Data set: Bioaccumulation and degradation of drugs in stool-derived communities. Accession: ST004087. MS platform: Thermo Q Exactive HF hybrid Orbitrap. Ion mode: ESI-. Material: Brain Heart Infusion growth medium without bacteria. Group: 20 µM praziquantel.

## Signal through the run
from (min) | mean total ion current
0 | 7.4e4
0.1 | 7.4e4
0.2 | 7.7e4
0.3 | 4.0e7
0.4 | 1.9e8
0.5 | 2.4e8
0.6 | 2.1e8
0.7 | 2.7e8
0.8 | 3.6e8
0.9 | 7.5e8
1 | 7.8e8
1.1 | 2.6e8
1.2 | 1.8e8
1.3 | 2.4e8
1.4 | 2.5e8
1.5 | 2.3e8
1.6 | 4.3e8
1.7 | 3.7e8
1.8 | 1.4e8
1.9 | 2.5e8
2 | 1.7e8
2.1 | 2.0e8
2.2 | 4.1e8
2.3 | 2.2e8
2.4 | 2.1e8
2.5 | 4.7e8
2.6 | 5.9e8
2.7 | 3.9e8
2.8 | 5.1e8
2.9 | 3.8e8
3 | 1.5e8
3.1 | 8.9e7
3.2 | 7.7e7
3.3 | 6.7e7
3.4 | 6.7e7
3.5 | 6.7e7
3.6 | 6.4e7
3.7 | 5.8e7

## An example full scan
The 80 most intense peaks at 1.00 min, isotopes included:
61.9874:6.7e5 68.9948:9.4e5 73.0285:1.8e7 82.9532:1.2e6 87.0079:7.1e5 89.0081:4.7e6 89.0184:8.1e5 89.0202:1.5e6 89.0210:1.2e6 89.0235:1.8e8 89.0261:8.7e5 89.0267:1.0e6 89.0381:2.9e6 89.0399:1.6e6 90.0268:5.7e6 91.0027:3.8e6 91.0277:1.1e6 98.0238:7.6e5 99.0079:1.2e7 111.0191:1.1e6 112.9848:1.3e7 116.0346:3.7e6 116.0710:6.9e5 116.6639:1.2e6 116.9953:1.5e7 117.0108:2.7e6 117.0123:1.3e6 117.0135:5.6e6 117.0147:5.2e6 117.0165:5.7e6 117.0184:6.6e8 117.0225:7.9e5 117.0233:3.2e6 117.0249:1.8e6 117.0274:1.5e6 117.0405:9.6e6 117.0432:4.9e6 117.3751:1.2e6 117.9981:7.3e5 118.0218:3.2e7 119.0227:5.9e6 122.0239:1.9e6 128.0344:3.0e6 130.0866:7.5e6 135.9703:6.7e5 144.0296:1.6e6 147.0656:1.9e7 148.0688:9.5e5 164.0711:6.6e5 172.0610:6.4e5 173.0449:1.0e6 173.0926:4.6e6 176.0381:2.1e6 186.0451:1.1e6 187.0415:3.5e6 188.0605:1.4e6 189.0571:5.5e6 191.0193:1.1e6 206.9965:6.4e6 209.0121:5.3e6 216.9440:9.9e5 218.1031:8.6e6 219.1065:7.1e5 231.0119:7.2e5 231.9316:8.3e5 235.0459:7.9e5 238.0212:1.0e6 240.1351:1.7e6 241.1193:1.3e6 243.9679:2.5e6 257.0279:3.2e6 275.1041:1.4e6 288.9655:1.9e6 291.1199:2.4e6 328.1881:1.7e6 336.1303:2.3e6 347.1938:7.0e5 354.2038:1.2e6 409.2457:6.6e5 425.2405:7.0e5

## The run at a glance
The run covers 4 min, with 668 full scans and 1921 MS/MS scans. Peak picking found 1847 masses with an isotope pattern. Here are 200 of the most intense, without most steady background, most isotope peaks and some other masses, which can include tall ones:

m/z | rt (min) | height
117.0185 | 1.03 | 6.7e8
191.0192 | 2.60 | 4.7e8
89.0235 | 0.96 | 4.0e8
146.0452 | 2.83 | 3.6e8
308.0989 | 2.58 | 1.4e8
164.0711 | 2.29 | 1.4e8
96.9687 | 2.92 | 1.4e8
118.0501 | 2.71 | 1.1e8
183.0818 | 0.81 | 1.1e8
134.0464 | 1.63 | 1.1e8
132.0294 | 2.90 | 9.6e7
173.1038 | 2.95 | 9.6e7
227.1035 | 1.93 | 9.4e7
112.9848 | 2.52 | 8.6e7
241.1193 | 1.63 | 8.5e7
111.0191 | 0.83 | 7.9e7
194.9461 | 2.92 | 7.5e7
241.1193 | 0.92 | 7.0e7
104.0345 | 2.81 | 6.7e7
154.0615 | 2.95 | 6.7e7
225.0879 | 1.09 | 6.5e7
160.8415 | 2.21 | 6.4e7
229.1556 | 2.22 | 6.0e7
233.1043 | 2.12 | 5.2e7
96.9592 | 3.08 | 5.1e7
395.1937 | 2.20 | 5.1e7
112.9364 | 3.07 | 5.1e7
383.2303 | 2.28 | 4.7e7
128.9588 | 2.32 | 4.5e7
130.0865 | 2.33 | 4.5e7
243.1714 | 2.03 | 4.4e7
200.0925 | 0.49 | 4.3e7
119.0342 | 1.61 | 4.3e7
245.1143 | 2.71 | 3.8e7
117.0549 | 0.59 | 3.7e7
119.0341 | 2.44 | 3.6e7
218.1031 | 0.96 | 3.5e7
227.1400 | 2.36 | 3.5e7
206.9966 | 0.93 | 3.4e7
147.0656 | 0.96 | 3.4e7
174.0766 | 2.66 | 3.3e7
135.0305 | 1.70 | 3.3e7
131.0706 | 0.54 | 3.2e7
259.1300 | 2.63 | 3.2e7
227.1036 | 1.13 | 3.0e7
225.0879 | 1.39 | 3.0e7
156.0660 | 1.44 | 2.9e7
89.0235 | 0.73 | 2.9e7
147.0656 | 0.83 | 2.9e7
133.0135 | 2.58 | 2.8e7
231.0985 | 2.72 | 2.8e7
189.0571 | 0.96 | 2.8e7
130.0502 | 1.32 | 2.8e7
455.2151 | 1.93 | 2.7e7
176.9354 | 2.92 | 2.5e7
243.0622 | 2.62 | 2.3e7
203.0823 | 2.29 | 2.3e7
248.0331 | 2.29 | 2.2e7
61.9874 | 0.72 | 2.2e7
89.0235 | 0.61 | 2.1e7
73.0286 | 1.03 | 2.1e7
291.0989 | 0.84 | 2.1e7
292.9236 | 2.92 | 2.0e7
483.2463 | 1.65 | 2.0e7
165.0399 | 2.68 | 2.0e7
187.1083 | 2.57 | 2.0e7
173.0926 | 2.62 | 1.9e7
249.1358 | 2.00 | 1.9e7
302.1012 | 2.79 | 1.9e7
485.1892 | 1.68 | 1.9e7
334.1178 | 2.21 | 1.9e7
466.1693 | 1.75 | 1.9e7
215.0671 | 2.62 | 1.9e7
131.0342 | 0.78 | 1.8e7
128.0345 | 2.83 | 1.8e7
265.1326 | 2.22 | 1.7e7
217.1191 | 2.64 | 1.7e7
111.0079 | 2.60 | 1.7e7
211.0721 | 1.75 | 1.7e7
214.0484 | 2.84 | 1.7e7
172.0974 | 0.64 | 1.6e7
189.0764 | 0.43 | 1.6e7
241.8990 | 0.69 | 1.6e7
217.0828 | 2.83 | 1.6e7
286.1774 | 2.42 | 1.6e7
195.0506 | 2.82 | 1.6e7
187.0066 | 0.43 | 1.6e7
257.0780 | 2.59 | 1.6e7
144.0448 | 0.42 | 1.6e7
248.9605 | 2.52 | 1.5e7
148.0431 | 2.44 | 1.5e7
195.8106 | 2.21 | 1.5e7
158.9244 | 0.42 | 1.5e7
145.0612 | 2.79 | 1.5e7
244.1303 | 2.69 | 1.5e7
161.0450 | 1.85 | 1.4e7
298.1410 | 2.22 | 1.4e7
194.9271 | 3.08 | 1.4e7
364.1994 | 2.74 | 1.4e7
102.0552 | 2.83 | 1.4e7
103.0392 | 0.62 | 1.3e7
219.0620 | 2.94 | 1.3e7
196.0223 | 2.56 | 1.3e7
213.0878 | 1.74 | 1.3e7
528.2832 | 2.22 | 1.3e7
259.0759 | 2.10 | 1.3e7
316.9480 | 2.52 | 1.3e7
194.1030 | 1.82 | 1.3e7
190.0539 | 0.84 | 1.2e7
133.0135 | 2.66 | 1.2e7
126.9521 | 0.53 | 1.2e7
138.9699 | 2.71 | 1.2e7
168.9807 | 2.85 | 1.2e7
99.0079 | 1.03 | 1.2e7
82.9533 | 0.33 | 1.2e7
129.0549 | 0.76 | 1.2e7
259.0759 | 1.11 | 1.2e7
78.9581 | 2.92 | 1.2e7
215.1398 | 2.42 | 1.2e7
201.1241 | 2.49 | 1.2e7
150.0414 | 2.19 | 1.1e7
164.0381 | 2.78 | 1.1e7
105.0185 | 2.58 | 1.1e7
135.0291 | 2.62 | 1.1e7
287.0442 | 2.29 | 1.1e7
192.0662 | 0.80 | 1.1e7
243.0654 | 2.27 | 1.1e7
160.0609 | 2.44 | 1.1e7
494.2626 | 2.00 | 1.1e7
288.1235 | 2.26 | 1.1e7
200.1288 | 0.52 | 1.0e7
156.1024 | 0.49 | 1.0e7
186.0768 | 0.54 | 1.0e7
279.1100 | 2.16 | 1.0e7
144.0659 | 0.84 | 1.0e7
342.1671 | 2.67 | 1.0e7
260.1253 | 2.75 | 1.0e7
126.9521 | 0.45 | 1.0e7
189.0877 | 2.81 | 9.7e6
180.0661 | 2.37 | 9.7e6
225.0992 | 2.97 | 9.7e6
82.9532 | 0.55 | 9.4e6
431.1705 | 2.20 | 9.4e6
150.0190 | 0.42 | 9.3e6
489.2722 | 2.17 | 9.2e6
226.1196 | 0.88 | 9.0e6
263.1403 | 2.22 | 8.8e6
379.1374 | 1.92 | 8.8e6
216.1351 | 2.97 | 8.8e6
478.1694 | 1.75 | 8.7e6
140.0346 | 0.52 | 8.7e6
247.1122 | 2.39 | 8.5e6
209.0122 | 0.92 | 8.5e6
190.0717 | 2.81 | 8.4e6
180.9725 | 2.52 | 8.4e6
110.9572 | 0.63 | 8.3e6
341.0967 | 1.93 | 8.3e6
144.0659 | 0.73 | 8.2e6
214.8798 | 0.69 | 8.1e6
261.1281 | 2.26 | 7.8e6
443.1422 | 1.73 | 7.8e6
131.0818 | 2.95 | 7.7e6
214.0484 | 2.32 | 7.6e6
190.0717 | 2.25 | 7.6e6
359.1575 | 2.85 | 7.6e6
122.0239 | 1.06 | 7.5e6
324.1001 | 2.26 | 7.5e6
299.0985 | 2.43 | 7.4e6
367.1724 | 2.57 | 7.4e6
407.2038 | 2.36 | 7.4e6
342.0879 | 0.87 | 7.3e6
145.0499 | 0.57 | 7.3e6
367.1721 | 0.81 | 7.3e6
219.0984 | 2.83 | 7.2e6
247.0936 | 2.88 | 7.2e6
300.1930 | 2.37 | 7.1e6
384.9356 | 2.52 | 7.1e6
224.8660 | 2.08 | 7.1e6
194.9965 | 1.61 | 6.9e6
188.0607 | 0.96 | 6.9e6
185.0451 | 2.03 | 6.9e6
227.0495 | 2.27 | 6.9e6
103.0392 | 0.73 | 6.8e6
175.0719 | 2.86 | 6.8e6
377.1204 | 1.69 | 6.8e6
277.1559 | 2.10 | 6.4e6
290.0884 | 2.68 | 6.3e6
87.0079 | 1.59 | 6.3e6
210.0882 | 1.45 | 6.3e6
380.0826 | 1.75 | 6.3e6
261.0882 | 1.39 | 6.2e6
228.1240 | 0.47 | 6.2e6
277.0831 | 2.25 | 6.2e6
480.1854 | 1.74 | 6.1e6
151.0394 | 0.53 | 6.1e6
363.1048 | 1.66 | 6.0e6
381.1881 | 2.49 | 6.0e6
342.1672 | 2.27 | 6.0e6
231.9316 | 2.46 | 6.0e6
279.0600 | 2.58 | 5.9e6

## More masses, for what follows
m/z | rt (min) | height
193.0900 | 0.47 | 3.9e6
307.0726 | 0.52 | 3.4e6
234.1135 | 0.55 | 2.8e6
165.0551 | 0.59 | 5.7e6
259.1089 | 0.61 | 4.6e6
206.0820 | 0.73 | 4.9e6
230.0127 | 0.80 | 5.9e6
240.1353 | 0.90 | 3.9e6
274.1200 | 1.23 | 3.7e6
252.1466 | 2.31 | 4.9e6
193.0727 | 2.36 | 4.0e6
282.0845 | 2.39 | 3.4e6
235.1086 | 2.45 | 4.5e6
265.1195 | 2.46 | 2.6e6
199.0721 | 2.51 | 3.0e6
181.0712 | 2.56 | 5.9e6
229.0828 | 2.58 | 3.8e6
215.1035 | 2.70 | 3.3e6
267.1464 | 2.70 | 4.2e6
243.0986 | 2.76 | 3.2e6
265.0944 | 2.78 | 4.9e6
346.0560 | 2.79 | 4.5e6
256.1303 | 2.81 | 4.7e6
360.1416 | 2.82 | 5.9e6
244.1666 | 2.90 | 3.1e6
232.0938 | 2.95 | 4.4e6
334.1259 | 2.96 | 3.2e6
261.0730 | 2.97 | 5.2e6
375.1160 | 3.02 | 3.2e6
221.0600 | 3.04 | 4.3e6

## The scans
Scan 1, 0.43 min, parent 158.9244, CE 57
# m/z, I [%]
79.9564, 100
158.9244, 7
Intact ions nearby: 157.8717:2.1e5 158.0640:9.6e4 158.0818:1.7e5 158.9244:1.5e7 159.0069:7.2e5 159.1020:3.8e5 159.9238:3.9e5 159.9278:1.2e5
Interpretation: [M-H]- of CH4O3S3; best candidate, uncertain: (sulfodisulfanyl)methane, CSSS(=O)(=O)O. This scan alone may not settle the call. Estimated probability 0.69.
Possible structures for CH4O3S3 [M-H]- (probability): (sulfodisulfanyl)methane, CSSS(=O)(=O)O, p=0.69; something else, p=0.31

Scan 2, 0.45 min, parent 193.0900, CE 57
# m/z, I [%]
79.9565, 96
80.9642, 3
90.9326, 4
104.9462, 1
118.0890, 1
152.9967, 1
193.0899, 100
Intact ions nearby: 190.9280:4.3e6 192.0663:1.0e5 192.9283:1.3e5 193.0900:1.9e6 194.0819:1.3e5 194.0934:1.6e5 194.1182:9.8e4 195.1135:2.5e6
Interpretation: [M-H]- of C8H18O3S; best candidate, uncertain: octane-1-sulfonic acid, CCCCCCCCS(=O)(=O)O. Estimated probability 0.66.
Possible structures for C8H18O3S [M-H]- (probability): octane-1-sulfonic acid, CCCCCCCCS(=O)(=O)O, p=0.66; something else, p=0.34

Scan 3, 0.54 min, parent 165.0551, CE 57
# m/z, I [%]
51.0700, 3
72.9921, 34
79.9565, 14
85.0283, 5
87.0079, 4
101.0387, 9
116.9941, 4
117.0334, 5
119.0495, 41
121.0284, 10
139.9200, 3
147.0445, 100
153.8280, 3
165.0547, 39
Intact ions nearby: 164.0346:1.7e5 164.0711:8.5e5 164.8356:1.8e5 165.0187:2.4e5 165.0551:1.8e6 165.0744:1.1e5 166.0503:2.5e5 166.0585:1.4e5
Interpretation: Neutral formula C9H10O3 ([M-H]-); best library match 3-phenyllactic acid, SMILES O=C(O)C(O)Cc1ccccc1. A positional isomer or stereoisomer could give the same spectrum.
Fragment ions: 72.9921 = C2HO3-; 101.0387 = C8H5-; 117.0334 = C8H5O-; 119.0495 = C8H7O-; 147.0445 = C9H7O2-; 165.0547 = precursor

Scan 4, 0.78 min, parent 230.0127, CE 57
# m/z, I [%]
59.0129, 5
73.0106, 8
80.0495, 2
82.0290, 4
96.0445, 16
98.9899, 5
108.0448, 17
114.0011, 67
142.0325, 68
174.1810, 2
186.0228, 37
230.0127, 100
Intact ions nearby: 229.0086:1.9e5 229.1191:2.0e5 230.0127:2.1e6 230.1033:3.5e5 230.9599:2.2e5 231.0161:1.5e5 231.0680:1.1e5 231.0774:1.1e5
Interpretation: [M-H]- of C8H9NO5S; best candidate, uncertain: O=C(O)C1CSC2(C(=O)O)CCC(=O)N12. Estimated probability 0.54.
Possible structures for C8H9NO5S [M-H]- (probability): O=C(O)C1CSC2(C(=O)O)CCC(=O)N12, p=0.54; something else, p=0.46
Fragment ions: 59.0129 = C2H3O2-; 73.0106 = C3H5S-; 82.0290 = C4H4NO-; 96.0445 = C5H6NO-; 98.9899 = C4H3OS-; 108.0448 = C6H6NO-; 114.0011 = C4H4NOS-; 142.0325 = C6H8NOS-; 186.0228 = C7H8NO3S-; 230.0127 = precursor

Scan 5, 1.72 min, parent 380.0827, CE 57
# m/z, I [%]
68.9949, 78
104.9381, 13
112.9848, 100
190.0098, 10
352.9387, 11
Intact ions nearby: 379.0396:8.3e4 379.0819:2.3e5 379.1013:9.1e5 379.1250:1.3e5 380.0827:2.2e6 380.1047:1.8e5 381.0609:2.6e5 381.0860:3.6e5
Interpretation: Likely Adenosine, Nc1ncnc2c1ncn2C1OC(CO)C(O)C1O (C10H13N5O4, [M+CF3COO]-). Another ion of the same compound would help confirm this. Estimated probability 0.73.
Fragment ions: 68.9949 = CF3-; 112.9848 = C2F3O2-

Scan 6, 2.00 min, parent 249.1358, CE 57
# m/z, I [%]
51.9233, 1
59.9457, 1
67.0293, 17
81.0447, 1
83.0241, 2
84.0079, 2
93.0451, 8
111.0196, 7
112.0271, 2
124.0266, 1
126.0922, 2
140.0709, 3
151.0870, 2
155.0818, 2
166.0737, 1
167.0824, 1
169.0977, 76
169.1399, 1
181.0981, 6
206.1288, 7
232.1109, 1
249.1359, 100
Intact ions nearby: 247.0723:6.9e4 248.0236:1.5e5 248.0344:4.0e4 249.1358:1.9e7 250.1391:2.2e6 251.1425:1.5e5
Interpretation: Tentatively Cyclo(histidyl-leucyl), CC(C)CC1NC(=O)C(Cc2cnc[nH]2)NC1=O or a related isomer (C12H18N4O2, [M-H]-). Estimated probability 0.67.
Fragment ions: 67.0293 = C3H3N2-; 93.0451 = C5H5N2-; 111.0196 = C4H3N2O2-; 169.0977 = C8H13N2O2-; 181.0981 = C9H13N2O2-; 206.1288 = C11H16N3O-; 249.1359 = precursor

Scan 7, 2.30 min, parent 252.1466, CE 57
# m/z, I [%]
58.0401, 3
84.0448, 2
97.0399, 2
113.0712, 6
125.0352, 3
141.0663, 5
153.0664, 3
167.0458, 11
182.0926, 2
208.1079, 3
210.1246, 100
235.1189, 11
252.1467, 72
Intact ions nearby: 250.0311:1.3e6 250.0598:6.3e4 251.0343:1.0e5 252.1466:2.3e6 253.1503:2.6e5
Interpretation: Tentatively Verpacamide A, NC(N)=NCCCC1NC(=O)C2CCCN2C1=O or a related isomer (C11H19N5O2, [M-H]-). Estimated probability 0.62.
Fragment ions: 113.0712 = C5H9N2O-; 141.0663 = C6H9N2O2-; 210.1246 = C10H16N3O2-; 235.1189 = C11H15N4O2-; 252.1467 = precursor

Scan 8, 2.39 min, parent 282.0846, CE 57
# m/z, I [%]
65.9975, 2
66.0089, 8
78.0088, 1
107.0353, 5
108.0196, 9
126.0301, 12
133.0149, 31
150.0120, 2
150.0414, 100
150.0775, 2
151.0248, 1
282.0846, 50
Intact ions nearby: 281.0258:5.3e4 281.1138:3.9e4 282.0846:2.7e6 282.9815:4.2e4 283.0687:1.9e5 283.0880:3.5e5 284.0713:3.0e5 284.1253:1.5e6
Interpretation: [M-H]-, C10H13N5O5, Nc1nc(=O)c2ncn(C3OC(CO)C(O)C3O)c2[nH]1, Guanosine [level 2] A positional isomer or stereoisomer could give the same spectrum.
Fragment ions: 108.0196 = C4H2N3O-; 126.0301 = C4H4N3O2-; 150.0414 = C5H4N5O- from *n1cnc2c(=O)nc(N)[nH]c21; 282.0846 = precursor

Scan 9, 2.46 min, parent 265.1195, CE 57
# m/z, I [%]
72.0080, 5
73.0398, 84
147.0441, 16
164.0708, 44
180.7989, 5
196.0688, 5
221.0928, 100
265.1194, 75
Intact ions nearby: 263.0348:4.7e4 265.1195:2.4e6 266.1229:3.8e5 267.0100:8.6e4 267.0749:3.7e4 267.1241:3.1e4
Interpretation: H-Thr-Phe-OH, CC(O)C(N)C(=O)NC(Cc1ccccc1)C(=O)O or a close isomer (C13H18N2O4, [M-H]-). Estimated probability 0.95.
Fragment ions: 72.0080 = C2H2NO2-; 73.0398 = C2H5N2O-; 147.0441 = C9H7O2-; 164.0708 = C9H10NO2-; 221.0928 = C11H13N2O3-; 265.1194 = precursor

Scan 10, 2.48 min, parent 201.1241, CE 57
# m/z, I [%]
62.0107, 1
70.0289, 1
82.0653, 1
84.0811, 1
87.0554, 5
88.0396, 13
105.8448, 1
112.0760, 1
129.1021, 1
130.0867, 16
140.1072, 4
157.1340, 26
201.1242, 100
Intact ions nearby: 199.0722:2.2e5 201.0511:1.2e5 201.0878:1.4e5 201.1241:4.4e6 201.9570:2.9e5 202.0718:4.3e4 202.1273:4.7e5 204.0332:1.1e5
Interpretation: Putatively Ala-Leu (C9H18N2O3, [M-H]-): CC(C)CC(NC(=O)C(C)N)C(=O)O The isomer Ala-Ile (CCC(C)C(NC(=O)C(C)N)C(=O)O) fits about as well.
Fragment ions: 70.0289 = C3H4NO-; 82.0653 = C5H8N-; 84.0811 = C5H10N-; 87.0554 = C3H7N2O-; 130.0867 = C6H12NO2-; 140.1072 = C8H14NO-; 157.1340 = C8H17N2O-; 201.1242 = precursor

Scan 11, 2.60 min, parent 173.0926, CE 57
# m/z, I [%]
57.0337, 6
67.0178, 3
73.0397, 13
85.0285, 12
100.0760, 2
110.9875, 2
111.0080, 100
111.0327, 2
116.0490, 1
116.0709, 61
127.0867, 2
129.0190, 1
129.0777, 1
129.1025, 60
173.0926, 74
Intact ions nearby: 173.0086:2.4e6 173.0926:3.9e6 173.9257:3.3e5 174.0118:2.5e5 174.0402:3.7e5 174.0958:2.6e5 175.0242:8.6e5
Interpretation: Tentatively Gly-Val, CC(C)C(NC(=O)CN)C(=O)O or a related isomer (C7H14N2O3, [M-H]-). Estimated probability 0.69. Class: Carboxylic acids and derivatives.
Fragment ions: 57.0337 = C3H5O-; 73.0397 = C2H5N2O-; 85.0285 = C4H5O2-; 116.0709 = C5H10NO2-; 129.1025 = C6H13N2O-; 173.0926 = precursor

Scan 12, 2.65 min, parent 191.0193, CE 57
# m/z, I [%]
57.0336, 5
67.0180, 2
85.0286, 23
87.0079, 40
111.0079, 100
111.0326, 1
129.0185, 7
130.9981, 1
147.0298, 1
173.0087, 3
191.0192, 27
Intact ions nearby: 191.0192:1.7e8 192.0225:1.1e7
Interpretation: Level 2: Citric acid | C6H8O7 | [M-H]- | O=C(O)CC(O)(CC(=O)O)C(=O)O.
Fragment ions: 57.0336 = C3H5O-; 67.0180 = C4H3O-; 85.0286 = C4H5O2-; 87.0079 = C3H3O3-; 111.0079 = C5H3O3-; 129.0185 = C5H5O4-; 130.9981 = C4H3O5- from *C(O)(CC(=O)O)C(=O)O; 147.0298 = C5H7O5-; 173.0087 = C6H5O6-; 191.0192 = precursor

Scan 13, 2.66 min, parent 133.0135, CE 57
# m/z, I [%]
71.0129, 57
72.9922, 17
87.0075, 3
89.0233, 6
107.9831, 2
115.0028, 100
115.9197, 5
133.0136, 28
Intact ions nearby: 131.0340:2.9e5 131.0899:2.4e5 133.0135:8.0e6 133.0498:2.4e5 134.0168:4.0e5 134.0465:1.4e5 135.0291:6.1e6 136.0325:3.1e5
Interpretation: C4H6O5, seen as [M-H]-. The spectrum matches Malic acid, O=C(O)CC(O)C(=O)O (MSI level 2).
Fragment ions: 71.0129 = C3H3O2-; 72.9922 = C2HO3-; 87.0075 = C3H3O3-; 89.0233 = C3H5O3-; 115.0028 = C4H3O4-; 133.0136 = precursor

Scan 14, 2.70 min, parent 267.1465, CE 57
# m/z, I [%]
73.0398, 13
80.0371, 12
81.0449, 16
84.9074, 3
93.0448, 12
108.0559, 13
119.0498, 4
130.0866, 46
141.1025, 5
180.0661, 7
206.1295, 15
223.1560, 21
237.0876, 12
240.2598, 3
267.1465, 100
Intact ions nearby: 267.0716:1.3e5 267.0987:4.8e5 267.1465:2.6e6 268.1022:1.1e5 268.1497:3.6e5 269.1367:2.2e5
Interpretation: Tentatively Histidinyl-Leucine, CC(C)CC(NC(=O)C(N)Cc1c[nH]cn1)C(=O)O or a related isomer (C12H20N4O3, [M-H]-). Estimated probability 0.58. Class: Carboxylic acids and derivatives.
Possible structures for C12H20N4O3 [M-H]- (probability): Histidinyl-Leucine, CC(C)CC(NC(=O)C(N)Cc1c[nH]cn1)C(=O)O, p=0.26; Histidinyl-Isoleucine, CCC(C)C(NC(=O)C(N)Cc1c[nH]cn1)C(=O)O, p=0.16; something else, p=0.58
Fragment ions: 73.0398 = C2H5N2O-; 81.0449 = C4H5N2-; 93.0448 = C5H5N2-; 108.0559 = C5H6N3-; 119.0498 = C8H7O-; 130.0866 = C6H12NO2-; 141.1025 = C7H13N2O-; 180.0661 = C9H10NO3-; 206.1295 = C11H16N3O-; 223.1560 = C11H19N4O-; 267.1465 = precursor

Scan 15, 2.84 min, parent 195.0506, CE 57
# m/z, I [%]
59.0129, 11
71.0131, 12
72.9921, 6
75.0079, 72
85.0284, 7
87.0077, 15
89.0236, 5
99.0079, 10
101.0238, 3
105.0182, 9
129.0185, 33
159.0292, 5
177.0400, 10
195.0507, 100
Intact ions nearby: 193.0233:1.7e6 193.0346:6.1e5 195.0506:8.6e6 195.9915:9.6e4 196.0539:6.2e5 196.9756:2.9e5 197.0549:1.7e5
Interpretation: Formula C6H12O7, ion [M-H]-. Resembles Gluconic acid (O=C(O)C(O)C(O)C(O)C(O)CO) but not peak for peak; possibly an isomer.
Fragment ions: 59.0129 = C2H3O2-; 71.0131 = C3H3O2-; 72.9921 = C2HO3-; 75.0079 = C2H3O3-; 85.0284 = C4H5O2-; 87.0077 = C3H3O3-; 89.0236 = C3H5O3-; 99.0079 = C4H3O3-; 101.0238 = C4H5O3-; 129.0185 = C5H5O4-; 159.0292 = C6H7O5-; 177.0400 = C6H9O6-; 195.0507 = precursor

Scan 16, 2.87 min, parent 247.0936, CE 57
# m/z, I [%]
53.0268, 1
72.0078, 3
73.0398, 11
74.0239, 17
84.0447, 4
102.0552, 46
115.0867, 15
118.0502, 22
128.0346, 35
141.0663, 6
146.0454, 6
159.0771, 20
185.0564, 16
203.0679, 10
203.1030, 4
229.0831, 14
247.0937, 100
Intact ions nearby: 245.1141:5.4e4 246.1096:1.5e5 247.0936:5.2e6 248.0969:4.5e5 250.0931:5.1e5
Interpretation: Tentatively Thr-Glu, CC(O)C(N)C(=O)NC(CCC(=O)O)C(=O)O or a related isomer (C9H16N2O6, [M-H]-). Estimated probability 0.66. Class: Carboxylic acids and derivatives.
Fragment ions: 72.0078 = C2H2NO2-; 73.0398 = C2H5N2O-; 74.0239 = C2H4NO2-; 84.0447 = C4H6NO-; 102.0552 = C4H8NO2-; 115.0867 = C5H11N2O-; 118.0502 = C4H8NO3-; 128.0346 = C5H6NO3-; 141.0663 = C6H9N2O2-; 146.0454 = C5H8NO4-; 159.0771 = C6H11N2O3-; 185.0564 = C7H9N2O4-; 203.1030 = C8H15N2O4-; 229.0831 = C9H13N2O5-; 247.0937 = precursor

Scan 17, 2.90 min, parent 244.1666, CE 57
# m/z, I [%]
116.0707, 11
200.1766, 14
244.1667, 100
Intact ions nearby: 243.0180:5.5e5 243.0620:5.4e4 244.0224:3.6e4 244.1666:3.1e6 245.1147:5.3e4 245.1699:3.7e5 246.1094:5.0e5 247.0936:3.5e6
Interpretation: Tentatively Lysylvaline, CC(C)C(NC(=O)C(N)CCCCN)C(=O)O or a related isomer (C11H23N3O3, [M-H]-). Estimated probability 0.67. Class: Carboxylic acids and derivatives.
Fragment ions: 116.0707 = C5H10NO2-; 200.1766 = C10H22N3O-; 244.1667 = precursor

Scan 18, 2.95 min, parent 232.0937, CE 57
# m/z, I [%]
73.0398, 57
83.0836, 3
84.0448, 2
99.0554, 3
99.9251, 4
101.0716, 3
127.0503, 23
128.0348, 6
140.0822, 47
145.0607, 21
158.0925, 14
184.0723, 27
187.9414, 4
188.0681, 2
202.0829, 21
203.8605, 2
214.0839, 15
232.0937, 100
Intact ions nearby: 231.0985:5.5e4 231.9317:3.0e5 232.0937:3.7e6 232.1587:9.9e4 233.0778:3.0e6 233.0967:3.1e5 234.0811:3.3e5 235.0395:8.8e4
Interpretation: Tentatively Ser-Gln, NC(=O)CCC(NC(=O)C(N)CO)C(=O)O or a related isomer (C8H15N3O5, [M-H]-). Estimated probability 0.70. Class: Carboxylic acids and derivatives.
Fragment ions: 73.0398 = C2H5N2O-; 84.0448 = C4H6NO-; 99.0554 = C4H7N2O-; 101.0716 = C4H9N2O-; 127.0503 = C5H7N2O2-; 128.0348 = C5H6NO3-; 140.0822 = C6H10N3O-; 145.0607 = C5H9N2O3-; 158.0925 = C6H12N3O2-; 184.0723 = C7H10N3O3-; 202.0829 = C7H12N3O4-; 232.0937 = precursor

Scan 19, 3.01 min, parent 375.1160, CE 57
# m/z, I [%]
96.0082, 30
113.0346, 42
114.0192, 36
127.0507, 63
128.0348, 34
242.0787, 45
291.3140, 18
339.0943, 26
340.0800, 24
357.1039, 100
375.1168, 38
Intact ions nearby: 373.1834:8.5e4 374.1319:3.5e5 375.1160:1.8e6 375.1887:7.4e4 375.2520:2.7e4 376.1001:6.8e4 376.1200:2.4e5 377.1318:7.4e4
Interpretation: [M-H]- of C13H20N4O9; probably Asp-Glu-Asn, NC(=O)CC(NC(=O)C(CCC(=O)O)NC(=O)C(N)CC(=O)O)C(=O)O or a near isomer. Estimated probability 0.73.
Fragment ions: 96.0082 = C4H2NO2-; 113.0346 = C4H5N2O2-; 114.0192 = C4H4NO3-; 127.0507 = C5H7N2O2-; 128.0348 = C5H6NO3-; 339.0943 = C13H15N4O7-; 357.1039 = C13H17N4O8-; 375.1168 = precursor

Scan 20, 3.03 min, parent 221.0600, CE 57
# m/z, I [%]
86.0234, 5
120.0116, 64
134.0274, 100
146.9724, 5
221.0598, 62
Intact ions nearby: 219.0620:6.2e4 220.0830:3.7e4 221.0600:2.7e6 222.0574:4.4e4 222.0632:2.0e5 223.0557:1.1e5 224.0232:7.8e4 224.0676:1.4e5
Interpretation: Best structure, with high confidence: Cystathionine, NC(CCSCC(N)C(=O)O)C(=O)O (C7H14N2O4S, [M-H]-). Estimated probability 0.96.
Possible structures for C7H14N2O4S [M-H]- (probability): Cystathionine, NC(CCSCC(N)C(=O)O)C(=O)O, p=0.96; something else, p=0.04
Fragment ions: 86.0234 = C3H4NO2-; 120.0116 = C3H6NO2S-; 134.0274 = C4H8NO2S-; 221.0598 = precursor

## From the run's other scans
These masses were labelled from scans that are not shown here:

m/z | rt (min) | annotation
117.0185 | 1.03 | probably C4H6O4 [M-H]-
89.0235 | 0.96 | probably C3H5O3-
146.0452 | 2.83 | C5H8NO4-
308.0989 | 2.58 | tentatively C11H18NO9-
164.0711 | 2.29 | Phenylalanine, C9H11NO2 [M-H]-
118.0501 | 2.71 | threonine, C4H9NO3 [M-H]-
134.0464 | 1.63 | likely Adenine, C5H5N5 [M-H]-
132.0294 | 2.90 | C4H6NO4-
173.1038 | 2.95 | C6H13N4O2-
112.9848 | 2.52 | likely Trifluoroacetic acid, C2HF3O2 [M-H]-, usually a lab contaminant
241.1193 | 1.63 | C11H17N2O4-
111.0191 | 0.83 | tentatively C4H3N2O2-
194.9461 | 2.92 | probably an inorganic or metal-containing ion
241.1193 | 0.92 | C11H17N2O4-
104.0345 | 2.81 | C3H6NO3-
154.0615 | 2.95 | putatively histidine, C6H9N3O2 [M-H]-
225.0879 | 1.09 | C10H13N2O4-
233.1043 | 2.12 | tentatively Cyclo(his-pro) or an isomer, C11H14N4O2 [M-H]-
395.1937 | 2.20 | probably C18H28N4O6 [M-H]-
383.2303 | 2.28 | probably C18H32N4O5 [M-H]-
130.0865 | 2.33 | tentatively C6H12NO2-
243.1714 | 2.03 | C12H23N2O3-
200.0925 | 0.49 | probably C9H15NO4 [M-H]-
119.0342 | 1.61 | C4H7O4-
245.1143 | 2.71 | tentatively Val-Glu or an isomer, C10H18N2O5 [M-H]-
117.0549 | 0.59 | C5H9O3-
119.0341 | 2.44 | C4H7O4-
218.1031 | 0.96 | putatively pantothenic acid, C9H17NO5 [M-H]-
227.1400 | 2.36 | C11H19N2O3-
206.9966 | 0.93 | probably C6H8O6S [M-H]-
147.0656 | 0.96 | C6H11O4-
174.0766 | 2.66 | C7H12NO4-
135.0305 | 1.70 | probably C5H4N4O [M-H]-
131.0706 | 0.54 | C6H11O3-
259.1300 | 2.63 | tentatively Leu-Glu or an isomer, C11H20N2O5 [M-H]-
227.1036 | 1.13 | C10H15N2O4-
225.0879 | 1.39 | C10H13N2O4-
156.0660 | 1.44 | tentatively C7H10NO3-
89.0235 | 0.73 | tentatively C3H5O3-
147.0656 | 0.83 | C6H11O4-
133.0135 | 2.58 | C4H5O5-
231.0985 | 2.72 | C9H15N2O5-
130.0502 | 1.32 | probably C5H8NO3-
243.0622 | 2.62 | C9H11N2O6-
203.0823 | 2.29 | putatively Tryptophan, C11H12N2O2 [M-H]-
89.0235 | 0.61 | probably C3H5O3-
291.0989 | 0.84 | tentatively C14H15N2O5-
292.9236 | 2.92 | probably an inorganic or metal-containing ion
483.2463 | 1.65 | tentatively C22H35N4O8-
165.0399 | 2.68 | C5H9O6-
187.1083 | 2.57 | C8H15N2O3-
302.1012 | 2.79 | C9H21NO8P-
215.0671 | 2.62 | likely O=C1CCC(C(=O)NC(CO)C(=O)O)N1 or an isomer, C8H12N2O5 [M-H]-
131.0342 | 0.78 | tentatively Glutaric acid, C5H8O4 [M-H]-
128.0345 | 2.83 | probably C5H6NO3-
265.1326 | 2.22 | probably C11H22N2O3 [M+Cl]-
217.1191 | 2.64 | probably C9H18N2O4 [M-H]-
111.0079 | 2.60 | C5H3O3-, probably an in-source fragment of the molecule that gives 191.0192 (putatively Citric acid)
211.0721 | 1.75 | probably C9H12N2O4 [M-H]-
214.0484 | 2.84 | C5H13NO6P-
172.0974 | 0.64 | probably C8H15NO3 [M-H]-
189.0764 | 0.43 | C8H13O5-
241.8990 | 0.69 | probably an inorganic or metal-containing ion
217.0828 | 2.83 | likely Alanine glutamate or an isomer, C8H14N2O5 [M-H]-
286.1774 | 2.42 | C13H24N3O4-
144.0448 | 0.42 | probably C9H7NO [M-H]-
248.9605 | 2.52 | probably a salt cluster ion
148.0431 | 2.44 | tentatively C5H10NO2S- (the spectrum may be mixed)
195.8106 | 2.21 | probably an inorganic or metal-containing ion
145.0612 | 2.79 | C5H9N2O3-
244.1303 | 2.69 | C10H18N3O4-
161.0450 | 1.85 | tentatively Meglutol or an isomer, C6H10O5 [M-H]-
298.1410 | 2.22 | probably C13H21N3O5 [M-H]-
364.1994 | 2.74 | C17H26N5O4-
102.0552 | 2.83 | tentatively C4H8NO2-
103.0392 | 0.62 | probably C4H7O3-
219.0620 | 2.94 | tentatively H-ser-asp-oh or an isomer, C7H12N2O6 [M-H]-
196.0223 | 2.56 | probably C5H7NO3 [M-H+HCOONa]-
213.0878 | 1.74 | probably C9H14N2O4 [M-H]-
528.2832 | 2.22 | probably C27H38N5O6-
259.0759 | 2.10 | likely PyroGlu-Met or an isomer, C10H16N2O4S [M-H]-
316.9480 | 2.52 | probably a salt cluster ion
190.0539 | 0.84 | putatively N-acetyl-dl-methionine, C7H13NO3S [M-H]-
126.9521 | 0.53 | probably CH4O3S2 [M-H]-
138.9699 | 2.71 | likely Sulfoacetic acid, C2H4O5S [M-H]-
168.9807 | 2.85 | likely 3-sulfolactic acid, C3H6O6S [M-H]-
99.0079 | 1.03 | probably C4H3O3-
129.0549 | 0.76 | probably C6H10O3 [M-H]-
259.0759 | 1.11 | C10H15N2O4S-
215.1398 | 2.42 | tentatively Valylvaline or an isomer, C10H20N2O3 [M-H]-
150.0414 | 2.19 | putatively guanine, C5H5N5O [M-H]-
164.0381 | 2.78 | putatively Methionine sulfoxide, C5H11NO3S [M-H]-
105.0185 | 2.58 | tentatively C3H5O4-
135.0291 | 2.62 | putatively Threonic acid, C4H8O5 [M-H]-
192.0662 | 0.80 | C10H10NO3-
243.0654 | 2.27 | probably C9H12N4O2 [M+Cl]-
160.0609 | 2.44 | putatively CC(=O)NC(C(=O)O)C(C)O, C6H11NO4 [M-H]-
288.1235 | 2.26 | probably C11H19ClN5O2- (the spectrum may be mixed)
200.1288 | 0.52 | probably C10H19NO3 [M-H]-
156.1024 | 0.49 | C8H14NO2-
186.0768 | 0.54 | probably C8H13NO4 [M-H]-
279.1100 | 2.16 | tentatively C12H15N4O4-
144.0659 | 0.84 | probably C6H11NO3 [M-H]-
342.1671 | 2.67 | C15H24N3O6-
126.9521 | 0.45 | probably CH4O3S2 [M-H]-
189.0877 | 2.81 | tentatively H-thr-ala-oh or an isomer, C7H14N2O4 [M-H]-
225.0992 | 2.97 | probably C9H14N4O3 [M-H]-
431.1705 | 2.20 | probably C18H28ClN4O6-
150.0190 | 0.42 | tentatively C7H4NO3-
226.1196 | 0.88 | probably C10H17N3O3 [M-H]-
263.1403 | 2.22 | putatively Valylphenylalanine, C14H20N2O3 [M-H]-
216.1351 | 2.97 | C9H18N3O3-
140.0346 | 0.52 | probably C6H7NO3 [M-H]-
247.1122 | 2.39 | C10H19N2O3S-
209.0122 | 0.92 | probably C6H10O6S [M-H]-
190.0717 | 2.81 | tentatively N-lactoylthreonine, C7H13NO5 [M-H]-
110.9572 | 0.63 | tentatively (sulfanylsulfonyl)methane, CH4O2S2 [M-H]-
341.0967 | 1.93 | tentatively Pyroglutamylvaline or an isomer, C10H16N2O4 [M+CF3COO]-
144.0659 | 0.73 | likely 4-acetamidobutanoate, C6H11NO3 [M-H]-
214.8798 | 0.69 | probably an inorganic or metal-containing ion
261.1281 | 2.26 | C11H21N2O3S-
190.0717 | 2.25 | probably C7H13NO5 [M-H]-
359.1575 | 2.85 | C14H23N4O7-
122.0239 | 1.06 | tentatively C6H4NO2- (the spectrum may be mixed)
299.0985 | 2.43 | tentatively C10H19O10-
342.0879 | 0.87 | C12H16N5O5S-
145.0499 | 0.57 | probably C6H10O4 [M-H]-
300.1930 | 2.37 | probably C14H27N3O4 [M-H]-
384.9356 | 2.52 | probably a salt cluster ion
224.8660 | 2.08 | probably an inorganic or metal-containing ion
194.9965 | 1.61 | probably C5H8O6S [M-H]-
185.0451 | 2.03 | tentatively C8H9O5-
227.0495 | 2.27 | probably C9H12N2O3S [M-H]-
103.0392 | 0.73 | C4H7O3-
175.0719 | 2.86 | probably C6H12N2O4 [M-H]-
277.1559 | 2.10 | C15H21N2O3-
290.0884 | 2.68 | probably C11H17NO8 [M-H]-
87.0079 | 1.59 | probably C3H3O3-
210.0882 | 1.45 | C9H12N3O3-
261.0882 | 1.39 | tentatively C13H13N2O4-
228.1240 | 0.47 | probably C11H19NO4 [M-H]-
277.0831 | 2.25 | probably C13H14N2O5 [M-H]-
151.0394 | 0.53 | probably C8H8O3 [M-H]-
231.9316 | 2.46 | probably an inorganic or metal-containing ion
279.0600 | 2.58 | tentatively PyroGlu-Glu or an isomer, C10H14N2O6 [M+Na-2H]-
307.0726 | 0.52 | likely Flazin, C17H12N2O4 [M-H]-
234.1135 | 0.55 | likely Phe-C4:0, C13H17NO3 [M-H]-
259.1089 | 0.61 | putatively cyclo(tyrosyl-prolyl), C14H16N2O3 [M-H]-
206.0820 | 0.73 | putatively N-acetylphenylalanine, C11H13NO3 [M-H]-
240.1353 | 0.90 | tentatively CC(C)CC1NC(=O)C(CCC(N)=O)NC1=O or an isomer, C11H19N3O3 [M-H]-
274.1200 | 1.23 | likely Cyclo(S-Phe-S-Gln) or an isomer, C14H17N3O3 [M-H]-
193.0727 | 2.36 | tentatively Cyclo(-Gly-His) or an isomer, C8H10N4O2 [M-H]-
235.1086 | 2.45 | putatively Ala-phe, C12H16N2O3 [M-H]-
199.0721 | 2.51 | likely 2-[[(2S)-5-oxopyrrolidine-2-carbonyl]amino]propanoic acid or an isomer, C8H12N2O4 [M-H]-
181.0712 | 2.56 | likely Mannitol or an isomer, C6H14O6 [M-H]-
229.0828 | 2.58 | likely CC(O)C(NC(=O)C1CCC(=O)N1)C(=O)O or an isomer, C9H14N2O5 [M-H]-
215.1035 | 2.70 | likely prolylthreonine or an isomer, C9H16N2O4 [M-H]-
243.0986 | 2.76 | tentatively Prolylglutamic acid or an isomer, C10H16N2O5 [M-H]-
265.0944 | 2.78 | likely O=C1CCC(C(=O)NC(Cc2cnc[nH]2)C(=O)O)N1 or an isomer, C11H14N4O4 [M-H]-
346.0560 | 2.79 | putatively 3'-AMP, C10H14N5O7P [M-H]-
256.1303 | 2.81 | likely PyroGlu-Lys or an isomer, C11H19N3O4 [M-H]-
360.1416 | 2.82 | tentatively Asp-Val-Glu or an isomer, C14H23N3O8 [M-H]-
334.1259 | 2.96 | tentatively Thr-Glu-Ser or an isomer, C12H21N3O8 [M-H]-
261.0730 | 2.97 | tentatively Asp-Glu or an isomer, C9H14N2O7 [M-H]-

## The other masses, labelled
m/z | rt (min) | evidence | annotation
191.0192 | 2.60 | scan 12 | putatively Citric acid, C6H8O7 [M-H]-
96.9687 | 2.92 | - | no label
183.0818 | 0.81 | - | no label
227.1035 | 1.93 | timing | probably [M-H]- of the molecule that gives 341.0967 (tentatively Pyroglutamylvaline or an isomer)
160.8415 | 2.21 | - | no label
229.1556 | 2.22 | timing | probably [M-H]- of the molecule that gives 265.1326 (C11H22N2O3)
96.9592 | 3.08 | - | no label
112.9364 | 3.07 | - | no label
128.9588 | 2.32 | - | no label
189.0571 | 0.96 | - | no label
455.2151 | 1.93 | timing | probably [2M-H]- of the molecule that gives 341.0967 (tentatively Pyroglutamylvaline or an isomer)
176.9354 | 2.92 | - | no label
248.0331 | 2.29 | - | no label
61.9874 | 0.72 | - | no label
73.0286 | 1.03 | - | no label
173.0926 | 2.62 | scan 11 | tentatively Gly-Val or an isomer, C7H14N2O3 [M-H]-
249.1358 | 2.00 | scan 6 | tentatively Cyclo(histidyl-leucyl) or an isomer, C12H18N4O2 [M-H]-
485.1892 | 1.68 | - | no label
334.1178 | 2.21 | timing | probably [M+Cl]- of the molecule that gives 298.1410 (C13H21N3O5)
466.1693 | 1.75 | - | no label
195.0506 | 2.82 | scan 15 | tentatively Gluconic acid or an isomer, C6H12O7 [M-H]-
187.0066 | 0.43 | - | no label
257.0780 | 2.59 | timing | probably [M-H]- of the molecule that gives 279.0600 (tentatively PyroGlu-Glu or an isomer)
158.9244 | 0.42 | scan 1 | tentatively (sulfodisulfanyl)methane, CH4O3S3 [M-H]-
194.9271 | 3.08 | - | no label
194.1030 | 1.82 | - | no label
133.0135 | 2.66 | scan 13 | putatively Malic acid, C4H6O5 [M-H]-
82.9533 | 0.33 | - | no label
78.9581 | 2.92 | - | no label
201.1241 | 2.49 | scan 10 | putatively Ala-Leu or an isomer, C9H18N2O3 [M-H]-
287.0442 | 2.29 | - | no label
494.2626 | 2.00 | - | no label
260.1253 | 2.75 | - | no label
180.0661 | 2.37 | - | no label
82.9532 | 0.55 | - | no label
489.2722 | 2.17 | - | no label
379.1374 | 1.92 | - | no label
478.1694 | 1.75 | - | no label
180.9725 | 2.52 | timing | probably [M-H+HCOONa]- of the molecule that gives 112.9848 (likely Trifluoroacetic acid), usually a lab contaminant
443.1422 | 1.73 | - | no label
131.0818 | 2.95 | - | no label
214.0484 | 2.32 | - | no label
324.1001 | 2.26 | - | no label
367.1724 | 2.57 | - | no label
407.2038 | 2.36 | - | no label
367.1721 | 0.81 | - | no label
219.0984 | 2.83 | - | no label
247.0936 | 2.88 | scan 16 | tentatively Thr-Glu or an isomer, C9H16N2O6 [M-H]-
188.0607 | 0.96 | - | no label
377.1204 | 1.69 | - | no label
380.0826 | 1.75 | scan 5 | likely Adenosine, C10H13N5O4 [M+CF3COO]-
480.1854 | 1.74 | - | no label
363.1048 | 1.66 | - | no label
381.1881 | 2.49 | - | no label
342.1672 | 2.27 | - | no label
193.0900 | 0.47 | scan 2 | tentatively octane-1-sulfonic acid, C8H18O3S [M-H]-, usually a lab contaminant
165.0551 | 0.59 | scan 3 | putatively 3-phenyllactic acid, C9H10O3 [M-H]-
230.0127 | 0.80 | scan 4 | tentatively O=C(O)C1CSC2(C(=O)O)CCC(=O)N12, C8H9NO5S [M-H]-
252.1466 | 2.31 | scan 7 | tentatively Verpacamide A or an isomer, C11H19N5O2 [M-H]-
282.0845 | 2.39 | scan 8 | putatively Guanosine, C10H13N5O5 [M-H]-
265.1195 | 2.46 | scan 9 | H-Thr-Phe-OH or an isomer, C13H18N2O4 [M-H]-
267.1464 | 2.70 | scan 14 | tentatively Histidinyl-Leucine or an isomer, C12H20N4O3 [M-H]-
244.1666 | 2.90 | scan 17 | tentatively Lysylvaline or an isomer, C11H23N3O3 [M-H]-
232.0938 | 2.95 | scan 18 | tentatively Ser-Gln or an isomer, C8H15N3O5 [M-H]-
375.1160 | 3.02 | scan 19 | likely Asp-Glu-Asn or an isomer, C13H20N4O9 [M-H]-
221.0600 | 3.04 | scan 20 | Cystathionine, C7H14N2O4S [M-H]-

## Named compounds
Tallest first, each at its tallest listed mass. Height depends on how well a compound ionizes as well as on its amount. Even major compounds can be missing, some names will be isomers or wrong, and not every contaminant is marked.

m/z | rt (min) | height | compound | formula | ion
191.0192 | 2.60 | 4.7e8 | putatively Citric acid | C6H8O7 | [M-H]-
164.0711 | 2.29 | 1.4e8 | Phenylalanine | C9H11NO2 | [M-H]-
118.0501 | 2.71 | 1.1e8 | threonine | C4H9NO3 | [M-H]-
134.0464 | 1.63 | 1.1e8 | likely Adenine | C5H5N5 | [M-H]-
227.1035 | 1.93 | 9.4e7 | tentatively Pyroglutamylvaline or an isomer | C10H16N2O4 | probably [M-H]-
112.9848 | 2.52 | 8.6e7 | likely Trifluoroacetic acid, usually a lab contaminant | C2HF3O2 | [M-H]-
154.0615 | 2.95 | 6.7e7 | putatively histidine | C6H9N3O2 | [M-H]-
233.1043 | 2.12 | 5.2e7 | tentatively Cyclo(his-pro) or an isomer | C11H14N4O2 | [M-H]-
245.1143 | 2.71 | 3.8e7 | tentatively Val-Glu or an isomer | C10H18N2O5 | [M-H]-
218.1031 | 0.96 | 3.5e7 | putatively pantothenic acid | C9H17NO5 | [M-H]-
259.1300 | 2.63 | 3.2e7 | tentatively Leu-Glu or an isomer | C11H20N2O5 | [M-H]-
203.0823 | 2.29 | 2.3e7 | putatively Tryptophan | C11H12N2O2 | [M-H]-
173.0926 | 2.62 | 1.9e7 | tentatively Gly-Val or an isomer | C7H14N2O3 | [M-H]-
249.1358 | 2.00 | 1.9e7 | tentatively Cyclo(histidyl-leucyl) or an isomer | C12H18N4O2 | [M-H]-
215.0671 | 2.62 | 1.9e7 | likely O=C1CCC(C(=O)NC(CO)C(=O)O)N1 or an isomer | C8H12N2O5 | [M-H]-
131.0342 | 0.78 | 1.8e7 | tentatively Glutaric acid | C5H8O4 | [M-H]-
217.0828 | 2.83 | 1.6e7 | likely Alanine glutamate or an isomer | C8H14N2O5 | [M-H]-
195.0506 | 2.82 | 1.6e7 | tentatively Gluconic acid or an isomer | C6H12O7 | [M-H]-
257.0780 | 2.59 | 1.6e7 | tentatively PyroGlu-Glu or an isomer | C10H14N2O6 | probably [M-H]-
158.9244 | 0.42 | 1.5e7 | tentatively (sulfodisulfanyl)methane | CH4O3S3 | [M-H]-
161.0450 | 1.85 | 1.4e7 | tentatively Meglutol or an isomer | C6H10O5 | [M-H]-
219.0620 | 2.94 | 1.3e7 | tentatively H-ser-asp-oh or an isomer | C7H12N2O6 | [M-H]-
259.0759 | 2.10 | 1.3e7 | likely PyroGlu-Met or an isomer | C10H16N2O4S | [M-H]-
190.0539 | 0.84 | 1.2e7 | putatively N-acetyl-dl-methionine | C7H13NO3S | [M-H]-
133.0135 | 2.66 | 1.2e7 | putatively Malic acid | C4H6O5 | [M-H]-
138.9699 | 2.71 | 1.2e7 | likely Sulfoacetic acid | C2H4O5S | [M-H]-
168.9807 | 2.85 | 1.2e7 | likely 3-sulfolactic acid | C3H6O6S | [M-H]-
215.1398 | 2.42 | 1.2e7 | tentatively Valylvaline or an isomer | C10H20N2O3 | [M-H]-
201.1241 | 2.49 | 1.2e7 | putatively Ala-Leu or an isomer | C9H18N2O3 | [M-H]-
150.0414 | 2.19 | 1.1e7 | putatively guanine | C5H5N5O | [M-H]-
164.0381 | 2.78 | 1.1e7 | putatively Methionine sulfoxide | C5H11NO3S | [M-H]-
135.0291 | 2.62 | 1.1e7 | putatively Threonic acid | C4H8O5 | [M-H]-
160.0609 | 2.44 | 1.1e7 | putatively CC(=O)NC(C(=O)O)C(C)O | C6H11NO4 | [M-H]-
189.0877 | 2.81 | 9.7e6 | tentatively H-thr-ala-oh or an isomer | C7H14N2O4 | [M-H]-
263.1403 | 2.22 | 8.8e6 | putatively Valylphenylalanine | C14H20N2O3 | [M-H]-
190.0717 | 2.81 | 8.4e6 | tentatively N-lactoylthreonine | C7H13NO5 | [M-H]-
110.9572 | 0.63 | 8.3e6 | tentatively (sulfanylsulfonyl)methane | CH4O2S2 | [M-H]-
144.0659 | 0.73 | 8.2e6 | likely 4-acetamidobutanoate | C6H11NO3 | [M-H]-
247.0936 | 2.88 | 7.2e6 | tentatively Thr-Glu or an isomer | C9H16N2O6 | [M-H]-
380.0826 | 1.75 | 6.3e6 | likely Adenosine | C10H13N5O4 | [M+CF3COO]-
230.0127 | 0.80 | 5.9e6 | tentatively O=C(O)C1CSC2(C(=O)O)CCC(=O)N12 | C8H9NO5S | [M-H]-
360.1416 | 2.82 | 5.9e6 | tentatively Asp-Val-Glu or an isomer | C14H23N3O8 | [M-H]-
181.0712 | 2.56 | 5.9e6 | likely Mannitol or an isomer | C6H14O6 | [M-H]-
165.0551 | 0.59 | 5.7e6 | putatively 3-phenyllactic acid | C9H10O3 | [M-H]-
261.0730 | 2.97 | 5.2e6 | tentatively Asp-Glu or an isomer | C9H14N2O7 | [M-H]-
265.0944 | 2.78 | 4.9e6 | likely O=C1CCC(C(=O)NC(Cc2cnc[nH]2)C(=O)O)N1 or an isomer | C11H14N4O4 | [M-H]-
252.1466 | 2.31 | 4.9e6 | tentatively Verpacamide A or an isomer | C11H19N5O2 | [M-H]-
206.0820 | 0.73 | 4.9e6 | putatively N-acetylphenylalanine | C11H13NO3 | [M-H]-
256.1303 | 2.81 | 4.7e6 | likely PyroGlu-Lys or an isomer | C11H19N3O4 | [M-H]-
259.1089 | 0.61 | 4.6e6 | putatively cyclo(tyrosyl-prolyl) | C14H16N2O3 | [M-H]-
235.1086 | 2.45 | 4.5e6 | putatively Ala-phe | C12H16N2O3 | [M-H]-
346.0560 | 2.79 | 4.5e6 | putatively 3'-AMP | C10H14N5O7P | [M-H]-
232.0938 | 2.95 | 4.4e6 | tentatively Ser-Gln or an isomer | C8H15N3O5 | [M-H]-
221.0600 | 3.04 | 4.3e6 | Cystathionine | C7H14N2O4S | [M-H]-
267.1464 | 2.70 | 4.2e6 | tentatively Histidinyl-Leucine or an isomer | C12H20N4O3 | [M-H]-
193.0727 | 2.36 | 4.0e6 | tentatively Cyclo(-Gly-His) or an isomer | C8H10N4O2 | [M-H]-
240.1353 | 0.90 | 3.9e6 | tentatively CC(C)CC1NC(=O)C(CCC(N)=O)NC1=O or an isomer | C11H19N3O3 | [M-H]-
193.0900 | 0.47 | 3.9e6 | tentatively octane-1-sulfonic acid, usually a lab contaminant | C8H18O3S | [M-H]-
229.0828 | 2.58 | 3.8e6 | likely CC(O)C(NC(=O)C1CCC(=O)N1)C(=O)O or an isomer | C9H14N2O5 | [M-H]-
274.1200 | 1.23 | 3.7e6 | likely Cyclo(S-Phe-S-Gln) or an isomer | C14H17N3O3 | [M-H]-
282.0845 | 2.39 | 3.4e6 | putatively Guanosine | C10H13N5O5 | [M-H]-
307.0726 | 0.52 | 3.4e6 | likely Flazin | C17H12N2O4 | [M-H]-
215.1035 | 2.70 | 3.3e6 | likely prolylthreonine or an isomer | C9H16N2O4 | [M-H]-
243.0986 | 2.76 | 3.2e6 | tentatively Prolylglutamic acid or an isomer | C10H16N2O5 | [M-H]-
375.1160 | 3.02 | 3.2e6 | likely Asp-Glu-Asn or an isomer | C13H20N4O9 | [M-H]-
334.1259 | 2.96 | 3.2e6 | tentatively Thr-Glu-Ser or an isomer | C12H21N3O8 | [M-H]-
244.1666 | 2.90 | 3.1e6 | tentatively Lysylvaline or an isomer | C11H23N3O3 | [M-H]-
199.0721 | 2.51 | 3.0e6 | likely 2-[[(2S)-5-oxopyrrolidine-2-carbonyl]amino]propanoic acid or an isomer | C8H12N2O4 | [M-H]-
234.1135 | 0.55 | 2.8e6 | likely Phe-C4:0 | C13H17NO3 | [M-H]-
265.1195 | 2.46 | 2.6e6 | H-Thr-Phe-OH or an isomer | C13H18N2O4 | [M-H]-